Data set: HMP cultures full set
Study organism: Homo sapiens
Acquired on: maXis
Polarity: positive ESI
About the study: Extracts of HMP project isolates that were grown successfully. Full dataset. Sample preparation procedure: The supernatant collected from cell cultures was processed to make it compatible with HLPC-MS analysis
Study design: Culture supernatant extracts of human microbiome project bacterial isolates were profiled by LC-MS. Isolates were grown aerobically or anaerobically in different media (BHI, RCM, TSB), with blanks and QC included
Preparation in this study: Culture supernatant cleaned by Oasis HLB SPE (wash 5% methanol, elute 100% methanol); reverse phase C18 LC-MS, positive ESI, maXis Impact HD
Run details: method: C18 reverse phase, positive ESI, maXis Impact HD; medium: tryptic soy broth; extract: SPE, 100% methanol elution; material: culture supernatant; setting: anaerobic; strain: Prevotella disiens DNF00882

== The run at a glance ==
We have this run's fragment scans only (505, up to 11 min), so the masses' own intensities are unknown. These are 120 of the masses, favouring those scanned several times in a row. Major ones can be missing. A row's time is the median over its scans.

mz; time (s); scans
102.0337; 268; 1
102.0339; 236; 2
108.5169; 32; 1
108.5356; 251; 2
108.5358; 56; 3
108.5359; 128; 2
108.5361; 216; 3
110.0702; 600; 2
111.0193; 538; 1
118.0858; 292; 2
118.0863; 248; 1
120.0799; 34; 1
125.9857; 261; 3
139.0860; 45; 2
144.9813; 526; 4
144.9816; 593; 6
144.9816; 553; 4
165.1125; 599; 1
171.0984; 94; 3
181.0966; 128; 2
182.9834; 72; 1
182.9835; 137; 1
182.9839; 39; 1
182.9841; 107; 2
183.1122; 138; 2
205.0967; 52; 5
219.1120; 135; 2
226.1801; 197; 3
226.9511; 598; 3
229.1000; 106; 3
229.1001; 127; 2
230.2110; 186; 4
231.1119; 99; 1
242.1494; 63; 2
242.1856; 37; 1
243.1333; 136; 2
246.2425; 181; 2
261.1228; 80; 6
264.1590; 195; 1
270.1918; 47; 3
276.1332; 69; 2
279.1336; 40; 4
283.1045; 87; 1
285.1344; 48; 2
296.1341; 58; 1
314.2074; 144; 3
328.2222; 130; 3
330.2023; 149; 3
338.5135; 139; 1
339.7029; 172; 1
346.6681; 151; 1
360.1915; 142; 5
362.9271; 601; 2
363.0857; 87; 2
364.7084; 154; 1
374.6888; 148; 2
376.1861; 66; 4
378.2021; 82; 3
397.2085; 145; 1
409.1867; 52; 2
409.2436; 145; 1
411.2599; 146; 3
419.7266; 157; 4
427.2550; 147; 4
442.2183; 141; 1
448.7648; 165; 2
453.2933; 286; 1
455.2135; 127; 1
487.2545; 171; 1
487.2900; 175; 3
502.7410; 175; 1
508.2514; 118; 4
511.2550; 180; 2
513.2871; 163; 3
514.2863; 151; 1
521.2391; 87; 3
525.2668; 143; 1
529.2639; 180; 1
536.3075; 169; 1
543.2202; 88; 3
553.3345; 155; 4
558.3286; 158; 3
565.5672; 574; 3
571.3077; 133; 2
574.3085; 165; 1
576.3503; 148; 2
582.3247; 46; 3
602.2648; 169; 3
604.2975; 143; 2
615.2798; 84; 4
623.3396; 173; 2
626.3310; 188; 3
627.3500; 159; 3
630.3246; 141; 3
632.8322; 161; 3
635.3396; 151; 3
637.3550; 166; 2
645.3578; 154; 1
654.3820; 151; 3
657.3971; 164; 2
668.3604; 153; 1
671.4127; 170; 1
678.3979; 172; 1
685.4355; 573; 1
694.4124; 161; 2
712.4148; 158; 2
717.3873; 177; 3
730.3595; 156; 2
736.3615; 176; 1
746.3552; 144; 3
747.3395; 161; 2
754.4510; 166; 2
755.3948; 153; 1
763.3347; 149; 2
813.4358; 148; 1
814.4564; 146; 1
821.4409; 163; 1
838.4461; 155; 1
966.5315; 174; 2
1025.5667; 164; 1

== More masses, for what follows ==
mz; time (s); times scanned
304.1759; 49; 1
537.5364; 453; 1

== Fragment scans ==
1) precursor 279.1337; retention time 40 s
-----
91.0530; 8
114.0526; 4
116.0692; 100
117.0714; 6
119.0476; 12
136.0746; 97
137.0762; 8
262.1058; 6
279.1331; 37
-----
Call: [M+H]+, C14H18N2O4, C1CCC(C(=O)O)N1C(=O)C(N)Cc1ccc(O)cc1, tyrosyl-proline [level 2]. Class: Carboxylic acids and derivatives.
Peaks:
- 279.1331 precursor
- 262.1058 C14H16NO4+ loss of NH3
- 136.0746 C8H10NO+ tyrosine immonium
- 119.0476 C8H7O+
- 116.0692 C5H10NO2+ from *N1CCCC1C(=O)O
- 91.0530 C7H7+ benzyl/tropylium

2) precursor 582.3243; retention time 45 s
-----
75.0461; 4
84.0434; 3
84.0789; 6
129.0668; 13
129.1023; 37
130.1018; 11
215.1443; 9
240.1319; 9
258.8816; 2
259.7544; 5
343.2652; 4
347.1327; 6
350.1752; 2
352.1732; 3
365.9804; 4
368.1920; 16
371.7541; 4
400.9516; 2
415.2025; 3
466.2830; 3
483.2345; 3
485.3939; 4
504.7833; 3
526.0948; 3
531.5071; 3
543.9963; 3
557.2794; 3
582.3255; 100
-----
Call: Likely formula C26H43N7O8 ([M+H]+, ion C26H44N7O8+). This scan alone may not settle the call.
Peaks:
- 582.3255 precursor
- 483.2345 C24H31N6O5+
- 466.2830 C19H40N5O8+
- 368.1920 C16H26N5O5+
- 350.1752 C11H24N7O6+
- 347.1327 C16H19N4O5+
- 129.1023 C6H13N2O+
- 84.0434 C4H6NO+
Candidates for C26H43N7O8 [M+H]+, with the chance of each:
- CC(C)C(NC(=O)C1CCCN1C(=O)C(CCCCN)NC(=O)C(CCC(N)=O)NC(=O)C1CCC(=O)N1)C(=O)O (in silico), p=0.17
- something else, p=0.83

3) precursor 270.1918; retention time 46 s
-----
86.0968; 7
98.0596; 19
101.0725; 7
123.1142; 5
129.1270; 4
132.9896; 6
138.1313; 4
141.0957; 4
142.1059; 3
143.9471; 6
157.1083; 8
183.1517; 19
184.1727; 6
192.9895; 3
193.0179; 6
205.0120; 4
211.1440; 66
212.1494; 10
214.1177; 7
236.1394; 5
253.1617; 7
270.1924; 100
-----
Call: Likely formula C12H23N5O2 ([M+H]+, ion C12H24N5O2+). Class: Carboxylic acids and derivatives. This scan alone may not settle the call.
Peaks:
- 270.1924 precursor
- 211.1440 C11H19N2O2+ loss of CH5N3
- 157.1083 C6H13N4O+
- 129.1270 C8H17O+
- 98.0596 C5H8NO+
- 86.0968 C5H12N+
Candidates for C12H23N5O2 [M+H]+, with the chance of each:
- cyclo(L-Leu-Arg), CC(C)CC1NC(=O)C(CCCNC(=N)N)NC1=O, p=0.31
- CCC(C)C1NC(=O)C(CCCNC(=N)N)NC1=O (in silico), p=0.06
- something else, p=0.63

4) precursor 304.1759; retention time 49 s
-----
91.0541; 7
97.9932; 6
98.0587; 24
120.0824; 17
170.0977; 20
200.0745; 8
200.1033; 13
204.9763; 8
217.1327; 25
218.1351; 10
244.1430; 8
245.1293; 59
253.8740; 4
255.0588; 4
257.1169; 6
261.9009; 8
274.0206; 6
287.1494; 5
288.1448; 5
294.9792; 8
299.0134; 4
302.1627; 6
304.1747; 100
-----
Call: [M+H]+ of C15H21N5O2; a weak lead is N=C(N)NCCCC1NC(=O)C(Cc2ccccc2)NC1=O or something close to it. This scan alone may not settle the call.
Peaks:
- 304.1747 precursor
- 288.1448 C14H18N5O2+ loss of CH4
- 287.1494 C15H19N4O2+ loss of NH3
- 245.1293 C14H17N2O2+ loss of CH5N3
- 244.1430 C14H18N3O+ loss of CH4N2O
- 217.1327 C13H17N2O+ loss of C2H5N3O
- 91.0541 C7H7+

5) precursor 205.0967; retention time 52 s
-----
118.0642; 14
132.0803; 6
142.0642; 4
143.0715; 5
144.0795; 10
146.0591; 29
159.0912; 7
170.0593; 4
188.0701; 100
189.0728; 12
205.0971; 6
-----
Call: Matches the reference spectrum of Tryptophan. Formula C11H12N2O2, ion [M+H]+, structure NC(Cc1c[nH]c2ccccc12)C(=O)O. Alternative with the same formula: O=C(O)CNCc1c[nH]c2ccccc12. Compound class: Organoheterocyclic compounds > Indoles and derivatives.
Peaks:
- 205.0971 precursor
- 188.0701 C11H10NO2+ loss of NH3
- 170.0593 C11H8NO+ loss of H2O + NH3
- 159.0912 C10H11N2+ loss of CH2O2
- 146.0591 C9H8NO+ loss of C2H5NO
- 144.0795 C10H10N+ loss of CH3NO2
- 142.0642 C10H8N+ loss of CH5NO2
- 132.0803 C9H10N+ loss of C2H3NO2
- 118.0642 C8H8N+ loss of C3H5NO2

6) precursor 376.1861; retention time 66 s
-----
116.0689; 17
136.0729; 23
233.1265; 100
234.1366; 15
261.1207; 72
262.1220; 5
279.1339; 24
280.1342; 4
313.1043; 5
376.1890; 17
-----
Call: [M+H]+ of C19H25N3O5; probably Pro-Tyr-Pro, O=C(NC(Cc1ccc(O)cc1)C(=O)N1CCCC1C(=O)O)C1CCCN1 or a near isomer.
Peaks:
- 376.1890 precursor
- 280.1342 C18H18NO2+
- 279.1339 C14H19N2O4+ loss of C5H7NO
- 261.1207 C14H17N2O3+
- 234.1366 C13H18N2O2+•
- 233.1265 C13H17N2O2+

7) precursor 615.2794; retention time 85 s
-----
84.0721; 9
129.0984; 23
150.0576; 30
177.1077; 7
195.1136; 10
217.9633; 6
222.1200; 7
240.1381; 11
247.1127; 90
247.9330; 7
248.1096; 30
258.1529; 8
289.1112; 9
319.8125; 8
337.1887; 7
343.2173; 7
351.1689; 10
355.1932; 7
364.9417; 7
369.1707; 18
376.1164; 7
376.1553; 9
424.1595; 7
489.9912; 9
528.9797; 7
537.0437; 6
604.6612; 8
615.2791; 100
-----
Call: Likely formula C26H42N6O9S ([M+H]+, ion C26H43N6O9S+). This scan alone may not settle the call.
Peaks:
- 615.2791 precursor
- 376.1164 C14H22N3O7S+
- 351.1689 C13H27N4O5S+
- 258.1529 C13H24NO2S+
- 248.1096 C14H18NOS+
- 222.1200 C6H16N5O4+
- 195.1136 C10H15N2O2+
- 150.0576 C5H12NO2S+

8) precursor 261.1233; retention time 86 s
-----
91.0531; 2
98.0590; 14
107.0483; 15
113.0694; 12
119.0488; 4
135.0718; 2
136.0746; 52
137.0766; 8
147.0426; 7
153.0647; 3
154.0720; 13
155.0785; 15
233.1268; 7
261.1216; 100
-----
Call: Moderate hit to cyclo(tyrosyl-prolyl), O=C1C(Cc2ccc(O)cc2)N=C(O)C2CCCN12; C14H16N2O3 as [M+H]+. The formula is firmer than the structure. Class: Carboxylic acids and derivatives.
Peaks:
- 261.1216 precursor
- 233.1268 C13H17N2O2+ loss of CO
- 154.0720 C7H10N2O2+•
- 153.0647 C7H9N2O2+
- 147.0426 C9H7O2+
- 136.0746 C8H10NO+
- 119.0488 C8H7O+
- 113.0694 C5H9N2O+
- 107.0483 C7H7O+
- 98.0590 C5H8NO+
- 91.0531 C7H7+

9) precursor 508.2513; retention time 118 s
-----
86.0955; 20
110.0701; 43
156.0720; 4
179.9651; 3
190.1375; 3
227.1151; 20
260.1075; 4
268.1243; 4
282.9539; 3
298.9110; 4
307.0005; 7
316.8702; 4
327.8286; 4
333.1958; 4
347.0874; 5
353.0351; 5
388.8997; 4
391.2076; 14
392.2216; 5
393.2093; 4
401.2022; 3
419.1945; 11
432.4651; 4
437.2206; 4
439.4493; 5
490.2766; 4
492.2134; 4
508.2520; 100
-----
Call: Likely formula C22H33N7O7 ([M+H]+, ion C22H34N7O7+). This scan alone may not settle the call.
Peaks:
- 508.2520 precursor
- 419.1945 C20H27N4O6+ loss of C2H7N3O
- 401.2022 C17H29N4O7+
- 392.2216 C14H30N7O6+
- 391.2076 C18H27N6O4+
- 347.0874 C16H15N2O7+
- 268.1243 C7H18N5O6+
- 110.0701 C5H8N3+
- 86.0955 C5H12N+

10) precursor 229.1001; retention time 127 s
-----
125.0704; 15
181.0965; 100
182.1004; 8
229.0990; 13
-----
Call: [M+H]+ of C10H16N2O2S; a weak lead is cyclo(methionylpropyl), CSCCC1NC(=O)C2CCCN2C1=O or something close to it.
Peaks:
- 229.0990 precursor
- 181.0965 C9H13N2O2+ loss of CH4S
- 125.0704 C6H9N2O+

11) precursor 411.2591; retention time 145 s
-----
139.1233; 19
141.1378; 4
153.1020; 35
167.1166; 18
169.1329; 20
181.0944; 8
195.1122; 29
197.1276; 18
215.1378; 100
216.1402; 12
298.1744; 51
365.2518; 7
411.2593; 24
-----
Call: Likely formula C20H34N4O5 ([M+H]+, ion C20H35N4O5+).
Peaks:
- 411.2593 precursor
- 365.2518 C19H33N4O3+ loss of CH2O2
- 298.1744 C14H24N3O4+
- 215.1378 C10H19N2O3+
- 197.1276 C10H17N2O2+
- 195.1122 C10H15N2O2+
- 169.1329 C9H17N2O+
- 167.1166 C9H15N2O+
- 153.1020 C8H13N2O+
- 141.1378 C8H17N2+
- 139.1233 C8H15N2+

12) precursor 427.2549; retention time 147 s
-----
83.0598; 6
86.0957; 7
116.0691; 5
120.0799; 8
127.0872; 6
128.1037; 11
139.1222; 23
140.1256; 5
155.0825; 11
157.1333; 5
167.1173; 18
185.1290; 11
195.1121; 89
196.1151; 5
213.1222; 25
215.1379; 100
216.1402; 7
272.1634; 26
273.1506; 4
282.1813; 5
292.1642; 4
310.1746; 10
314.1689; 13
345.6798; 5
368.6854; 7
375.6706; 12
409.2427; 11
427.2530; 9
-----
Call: Likely formula C20H34N4O6 ([M+H]+, ion C20H35N4O6+).
Peaks:
- 427.2530 precursor
- 409.2427 C20H33N4O5+ loss of H2O
- 314.1689 C14H24N3O5+
- 310.1746 C15H24N3O4+
- 292.1642 C15H22N3O3+
- 282.1813 C14H24N3O3+
- 272.1634 C17H22NO2+
- 215.1379 C10H19N2O3+
- 213.1222 C10H17N2O3+
- 195.1121 C10H15N2O2+
- 185.1290 C9H17N2O2+
- 167.1173 C9H15N2O+
- 157.1333 C8H17N2O+
- 139.1222 C8H15N2+
- 127.0872 C6H11N2O+
- 120.0799 C8H10N+
- 86.0957 C5H12N+
- 83.0598 C4H7N2+

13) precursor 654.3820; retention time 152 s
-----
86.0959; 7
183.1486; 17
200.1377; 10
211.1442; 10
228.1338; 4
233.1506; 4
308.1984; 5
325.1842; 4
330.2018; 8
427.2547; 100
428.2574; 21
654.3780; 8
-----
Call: [M+H]+ of C30H51N7O9; a weak lead is CCC(C)C(NC(=O)C(N)CC(N)=O)C(=O)N1CCCC1C(=O)N1CCCC1C(=O)NC(CC(C)C)C(=O)NC(C(=O)O)C(C)O or something close to it. Class: Polypeptides.
Peaks:
- 654.3780 precursor
- 228.1338 C10H18N3O3+
- 211.1442 C11H19N2O2+
- 183.1486 C10H19N2O+
- 86.0959 C5H12N+
Candidates for C30H51N7O9 [M+H]+, with the chance of each:
- CCC(C)C(NC(=O)C(N)CC(N)=O)C(=O)N1CCCC1C(=O)N1CCCC1C(=O)NC(CC(C)C)C(=O)NC(C(=O)O)C(C)O, p=0.37
- CC(C)CC(NC(=O)C1CCCN1C(=O)C1CCCN1C(=O)C(CC(C)C)NC(=O)C(N)CC(N)=O)C(=O)NC(C(=O)O)C(C)O, p=0.06
- something else, p=0.57

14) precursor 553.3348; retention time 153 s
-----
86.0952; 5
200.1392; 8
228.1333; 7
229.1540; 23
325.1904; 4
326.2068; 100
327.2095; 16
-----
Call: [M+H]+ of C26H44N6O7; a weak lead is CCC(C)C(NC(=O)C(N)CC(N)=O)C(=O)N1CCCC1C(=O)N1CCCC1C(=O)NC(CC(C)C)C(=O)O or something close to it. Class: Polypeptides.
Peaks:
- 326.2068 C16H28N3O4+
- 229.1540 C11H21N2O3+
- 228.1333 C10H18N3O3+
- 200.1392 C9H18N3O2+
- 86.0952 C5H12N+

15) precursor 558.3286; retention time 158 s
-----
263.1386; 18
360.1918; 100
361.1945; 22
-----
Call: [M+H]+ of C29H43N5O6; probably CC(C)C(N)C(=O)NC(C(=O)N1CCCC1C(=O)N1CCCC1C(=O)NC(Cc1ccccc1)C(=O)O)C(C)C or a near isomer. Class: Polypeptides.
Peaks:
- 360.1918 C19H26N3O4+
- 263.1386 C14H19N2O3+

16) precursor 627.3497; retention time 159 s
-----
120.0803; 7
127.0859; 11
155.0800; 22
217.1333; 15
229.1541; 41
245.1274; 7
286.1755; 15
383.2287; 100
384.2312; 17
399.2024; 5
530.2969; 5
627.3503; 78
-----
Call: [M+H]+ of C32H46N6O7; probably Isoleucine, L-prolyl-phenylalanyl-prolylglycyl-prolyl-, CCC(C)C(NC(=O)C1CCCN1C(=O)CNC(=O)C1CCCN1C(=O)C(Cc1ccccc1)NC(=O)C1CCCN1)C(=O)O or a near isomer. Class: Polypeptides.
Peaks:
- 627.3503 precursor
- 530.2969 C27H40N5O6+ loss of C5H7NO
- 399.2024 C21H27N4O4+
- 383.2287 C18H31N4O5+
- 286.1755 C13H24N3O4+
- 245.1274 C14H17N2O2+
- 229.1541 C11H21N2O3+
- 217.1333 C13H17N2O+
- 127.0859 C6H11N2O+
- 120.0803 C8H10N+

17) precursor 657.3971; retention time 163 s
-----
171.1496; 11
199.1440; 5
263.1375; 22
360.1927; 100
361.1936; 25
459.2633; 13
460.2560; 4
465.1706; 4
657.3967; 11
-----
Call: [M+H]+ of C34H52N6O7; a weak lead is CC(C)C(N)C(=O)NC(C(=O)NC(C(=O)N1CCCC1C(=O)N1CCCC1C(=O)NC(Cc1ccccc1)C(=O)O)C(C)C)C(C)C or something close to it. Class: Polypeptides.
Peaks:
- 657.3967 precursor
- 460.2560 C23H34N5O5+
- 459.2633 C26H37NO6+•
- 263.1375 C14H19N2O3+
- 199.1440 C10H19N2O2+
- 171.1496 C9H19N2O+

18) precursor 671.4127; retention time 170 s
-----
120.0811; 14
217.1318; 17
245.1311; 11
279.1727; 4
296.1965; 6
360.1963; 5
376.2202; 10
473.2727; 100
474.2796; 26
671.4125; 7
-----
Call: [M+H]+ of C35H54N6O7; a weak lead is CC(C)CC(NC(=O)C(Cc1ccccc1)NC(=O)C1CCCN1C(=O)C1CCCN1C(=O)C(NC(=O)C(N)C(C)C)C(C)C)C(=O)O or something close to it. Class: Polypeptides.
Peaks:
- 671.4125 precursor
- 360.1963 C24H26NO2+
- 296.1965 C15H26N3O3+
- 279.1727 C20H23O+
- 245.1311 C19H17+
- 120.0811 C8H10N+

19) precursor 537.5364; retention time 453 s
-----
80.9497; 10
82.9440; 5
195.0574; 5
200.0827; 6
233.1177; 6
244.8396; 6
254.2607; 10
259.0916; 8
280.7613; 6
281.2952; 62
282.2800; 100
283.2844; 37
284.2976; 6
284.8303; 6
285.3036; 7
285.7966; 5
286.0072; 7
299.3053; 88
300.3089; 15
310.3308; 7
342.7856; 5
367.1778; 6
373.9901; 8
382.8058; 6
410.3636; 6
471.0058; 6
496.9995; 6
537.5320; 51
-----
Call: [M+H]+ of C34H68N2O2; a weak lead is N-[2-(hexadecanoylamino)ethyl]hexadecanamide, CCCCCCCCCCCCCCCC(=O)NCCNC(=O)CCCCCCCCCCCCCCC or something close to it.
Peaks:
- 537.5320 precursor
- 299.3053 C18H39N2O+
- 282.2800 C18H36NO+
- 281.2952 C18H37N2+

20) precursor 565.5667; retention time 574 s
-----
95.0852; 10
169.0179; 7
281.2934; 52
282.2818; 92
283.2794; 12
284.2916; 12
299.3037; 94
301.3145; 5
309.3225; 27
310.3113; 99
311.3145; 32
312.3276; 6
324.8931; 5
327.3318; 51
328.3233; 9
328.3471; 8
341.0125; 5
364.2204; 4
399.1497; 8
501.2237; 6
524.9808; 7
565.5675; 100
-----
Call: [M+H]+ of C36H72N2O2; probably N-[2-(hexadecanoylamino)ethyl]octadecanamide, CCCCCCCCCCCCCCCCCC(=O)NCCNC(=O)CCCCCCCCCCCCCCC or a near isomer. Class: Fatty Acyls. This scan alone may not settle the call.
Peaks:
- 565.5675 precursor
- 310.3113 C20H40NO+
- 299.3037 C18H39N2O+
- 281.2934 C18H37N2+
- 95.0852 C7H11+

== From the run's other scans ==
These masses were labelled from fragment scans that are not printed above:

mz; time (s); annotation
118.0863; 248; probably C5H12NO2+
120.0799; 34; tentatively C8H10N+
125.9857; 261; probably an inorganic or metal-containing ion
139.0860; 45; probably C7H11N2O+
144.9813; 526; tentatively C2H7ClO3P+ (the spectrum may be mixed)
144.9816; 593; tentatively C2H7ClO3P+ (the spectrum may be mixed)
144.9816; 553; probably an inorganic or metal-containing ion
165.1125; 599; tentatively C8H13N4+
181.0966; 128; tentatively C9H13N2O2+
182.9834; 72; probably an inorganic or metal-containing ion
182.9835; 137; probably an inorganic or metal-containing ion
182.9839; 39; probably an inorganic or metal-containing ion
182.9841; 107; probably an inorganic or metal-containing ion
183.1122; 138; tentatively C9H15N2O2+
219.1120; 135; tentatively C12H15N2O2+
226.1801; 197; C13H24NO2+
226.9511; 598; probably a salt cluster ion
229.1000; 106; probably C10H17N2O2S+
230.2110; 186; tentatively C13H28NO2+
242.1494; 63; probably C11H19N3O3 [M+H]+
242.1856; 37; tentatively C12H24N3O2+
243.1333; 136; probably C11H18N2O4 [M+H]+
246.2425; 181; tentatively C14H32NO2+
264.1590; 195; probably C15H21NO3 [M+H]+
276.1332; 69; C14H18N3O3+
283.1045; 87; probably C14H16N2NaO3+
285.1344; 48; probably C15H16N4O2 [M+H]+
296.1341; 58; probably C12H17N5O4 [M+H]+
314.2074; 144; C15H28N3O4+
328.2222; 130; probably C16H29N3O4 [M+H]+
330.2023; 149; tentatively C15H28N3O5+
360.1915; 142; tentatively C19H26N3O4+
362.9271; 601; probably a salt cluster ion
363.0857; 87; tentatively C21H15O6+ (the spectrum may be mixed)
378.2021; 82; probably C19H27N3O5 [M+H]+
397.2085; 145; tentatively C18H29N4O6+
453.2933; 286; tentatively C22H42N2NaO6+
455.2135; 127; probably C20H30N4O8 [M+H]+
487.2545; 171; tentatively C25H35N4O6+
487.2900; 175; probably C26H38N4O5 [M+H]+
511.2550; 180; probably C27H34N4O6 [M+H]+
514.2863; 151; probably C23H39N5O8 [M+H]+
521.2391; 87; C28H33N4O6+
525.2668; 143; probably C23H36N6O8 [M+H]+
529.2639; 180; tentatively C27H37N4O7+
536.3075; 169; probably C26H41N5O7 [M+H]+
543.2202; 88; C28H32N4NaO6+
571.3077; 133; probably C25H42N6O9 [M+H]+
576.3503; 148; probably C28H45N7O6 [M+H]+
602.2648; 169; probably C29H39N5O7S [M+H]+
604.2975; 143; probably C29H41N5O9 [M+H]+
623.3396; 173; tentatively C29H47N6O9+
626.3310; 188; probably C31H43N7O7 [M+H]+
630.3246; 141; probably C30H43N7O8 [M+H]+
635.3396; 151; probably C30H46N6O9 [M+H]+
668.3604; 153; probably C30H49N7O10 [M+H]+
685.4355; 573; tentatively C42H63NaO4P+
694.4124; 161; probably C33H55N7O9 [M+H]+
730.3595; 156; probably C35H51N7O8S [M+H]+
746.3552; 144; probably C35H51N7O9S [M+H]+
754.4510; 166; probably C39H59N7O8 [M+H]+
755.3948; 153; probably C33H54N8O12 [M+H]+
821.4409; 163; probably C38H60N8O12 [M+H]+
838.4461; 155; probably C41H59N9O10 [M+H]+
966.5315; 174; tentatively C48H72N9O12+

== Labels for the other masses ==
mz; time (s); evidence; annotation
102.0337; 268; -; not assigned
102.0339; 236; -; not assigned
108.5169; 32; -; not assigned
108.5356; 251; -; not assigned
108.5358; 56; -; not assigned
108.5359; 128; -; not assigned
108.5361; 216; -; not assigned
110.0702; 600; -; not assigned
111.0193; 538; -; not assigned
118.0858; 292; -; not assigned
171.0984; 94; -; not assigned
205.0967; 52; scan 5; putatively Tryptophan or an isomer, C11H12N2O2 [M+H]+
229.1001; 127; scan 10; tentatively cyclo(methionylpropyl) or an isomer, C10H16N2O2S [M+H]+
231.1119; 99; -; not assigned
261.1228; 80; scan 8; tentatively cyclo(tyrosyl-prolyl) or an isomer, C14H16N2O3 [M+H]+
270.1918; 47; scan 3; probably C12H23N5O2 [M+H]+
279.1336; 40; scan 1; putatively tyrosyl-proline, C14H18N2O4 [M+H]+
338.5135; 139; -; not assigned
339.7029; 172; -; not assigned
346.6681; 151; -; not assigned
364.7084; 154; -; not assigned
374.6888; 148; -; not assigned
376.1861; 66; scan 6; likely Pro-Tyr-Pro or an isomer, C19H25N3O5 [M+H]+
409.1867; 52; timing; probably [2M+H]+ of the molecule that gives 205.0967 (putatively Tryptophan or an isomer)
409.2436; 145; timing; probably [M+H-H2O]+ of the molecule that gives 427.2550 (C20H34N4O6)
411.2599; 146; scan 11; probably C20H34N4O5 [M+H]+
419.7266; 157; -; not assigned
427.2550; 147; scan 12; probably C20H34N4O6 [M+H]+
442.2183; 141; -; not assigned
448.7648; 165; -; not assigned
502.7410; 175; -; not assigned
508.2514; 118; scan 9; probably C22H33N7O7 [M+H]+
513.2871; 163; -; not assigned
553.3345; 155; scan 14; tentatively CCC(C)C(NC(=O)C(N)CC(N)=O)C(=O)N1CCCC1C(=O)N1CCCC1C(=O)NC(CC(C)C)C(=O)O or an isomer, C26H44N6O7 [M+H]+
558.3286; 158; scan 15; likely CC(C)C(N)C(=O)NC(C(=O)N1CCCC1C(=O)N1CCCC1C(=O)NC(Cc1ccccc1)C(=O)O)C(C)C or an isomer, C29H43N5O6 [M+H]+
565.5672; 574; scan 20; likely N-[2-(hexadecanoylamino)ethyl]octadecanamide or an isomer, C36H72N2O2 [M+H]+, usually a lab contaminant
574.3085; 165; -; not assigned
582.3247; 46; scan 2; probably C26H43N7O8 [M+H]+
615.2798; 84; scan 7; probably C26H42N6O9S [M+H]+
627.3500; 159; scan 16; likely Isoleucine, L-prolyl-phenylalanyl-prolylglycyl-prolyl- or an isomer, C32H46N6O7 [M+H]+
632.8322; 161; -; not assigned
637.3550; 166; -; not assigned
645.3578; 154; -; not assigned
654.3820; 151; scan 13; tentatively CCC(C)C(NC(=O)C(N)CC(N)=O)C(=O)N1CCCC1C(=O)N1CCCC1C(=O)NC(CC(C)C)C(=O)NC(C(=O)O)C(C)O or an isomer, C30H51N7O9 [M+H]+
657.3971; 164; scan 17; tentatively CC(C)C(N)C(=O)NC(C(=O)NC(C(=O)N1CCCC1C(=O)N1CCCC1C(=O)NC(Cc1ccccc1)C(=O)O)C(C)C)C(C)C or an isomer, C34H52N6O7 [M+H]+
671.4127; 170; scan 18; tentatively CC(C)CC(NC(=O)C(Cc1ccccc1)NC(=O)C1CCCN1C(=O)C1CCCN1C(=O)C(NC(=O)C(N)C(C)C)C(C)C)C(=O)O or an isomer, C35H54N6O7 [M+H]+
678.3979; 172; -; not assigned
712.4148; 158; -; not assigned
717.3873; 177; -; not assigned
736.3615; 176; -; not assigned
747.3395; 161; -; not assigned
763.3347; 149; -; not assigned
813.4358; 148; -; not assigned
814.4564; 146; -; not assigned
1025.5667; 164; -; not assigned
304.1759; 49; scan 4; tentatively N=C(N)NCCCC1NC(=O)C(Cc2ccccc2)NC1=O or an isomer, C15H21N5O2 [M+H]+
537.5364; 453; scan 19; tentatively N-[2-(hexadecanoylamino)ethyl]hexadecanamide or an isomer, C34H68N2O2 [M+H]+, usually a lab contaminant

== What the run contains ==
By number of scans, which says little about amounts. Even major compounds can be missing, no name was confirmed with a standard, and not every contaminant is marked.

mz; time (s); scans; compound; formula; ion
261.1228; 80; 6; tentatively cyclo(tyrosyl-prolyl) or an isomer; C14H16N2O3; [M+H]+
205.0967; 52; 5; putatively Tryptophan or an isomer; C11H12N2O2; [M+H]+
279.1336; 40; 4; putatively tyrosyl-proline; C14H18N2O4; [M+H]+
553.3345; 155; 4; tentatively CCC(C)C(NC(=O)C(N)CC(N)=O)C(=O)N1CCCC1C(=O)N1CCCC1C(=O)NC(CC(C)C)C(=O)O or an isomer; C26H44N6O7; [M+H]+
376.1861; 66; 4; likely Pro-Tyr-Pro or an isomer; C19H25N3O5; [M+H]+
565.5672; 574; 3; likely N-[2-(hexadecanoylamino)ethyl]octadecanamide or an isomer, usually a lab contaminant; C36H72N2O2; [M+H]+
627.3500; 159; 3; likely Isoleucine, L-prolyl-phenylalanyl-prolylglycyl-prolyl- or an isomer; C32H46N6O7; [M+H]+
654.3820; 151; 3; tentatively CCC(C)C(NC(=O)C(N)CC(N)=O)C(=O)N1CCCC1C(=O)N1CCCC1C(=O)NC(CC(C)C)C(=O)NC(C(=O)O)C(C)O or an isomer; C30H51N7O9; [M+H]+
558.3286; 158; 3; likely CC(C)C(N)C(=O)NC(C(=O)N1CCCC1C(=O)N1CCCC1C(=O)NC(Cc1ccccc1)C(=O)O)C(C)C or an isomer; C29H43N5O6; [M+H]+
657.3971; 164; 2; tentatively CC(C)C(N)C(=O)NC(C(=O)NC(C(=O)N1CCCC1C(=O)N1CCCC1C(=O)NC(Cc1ccccc1)C(=O)O)C(C)C)C(C)C or an isomer; C34H52N6O7; [M+H]+
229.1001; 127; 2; tentatively cyclo(methionylpropyl) or an isomer; C10H16N2O2S; [M+H]+
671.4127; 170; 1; tentatively CC(C)CC(NC(=O)C(Cc1ccccc1)NC(=O)C1CCCN1C(=O)C1CCCN1C(=O)C(NC(=O)C(N)C(C)C)C(C)C)C(=O)O or an isomer; C35H54N6O7; [M+H]+
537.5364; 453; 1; tentatively N-[2-(hexadecanoylamino)ethyl]hexadecanamide or an isomer, usually a lab contaminant; C34H68N2O2; [M+H]+
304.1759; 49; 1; tentatively N=C(N)NCCCC1NC(=O)C(Cc2ccccc2)NC1=O or an isomer; C15H21N5O2; [M+H]+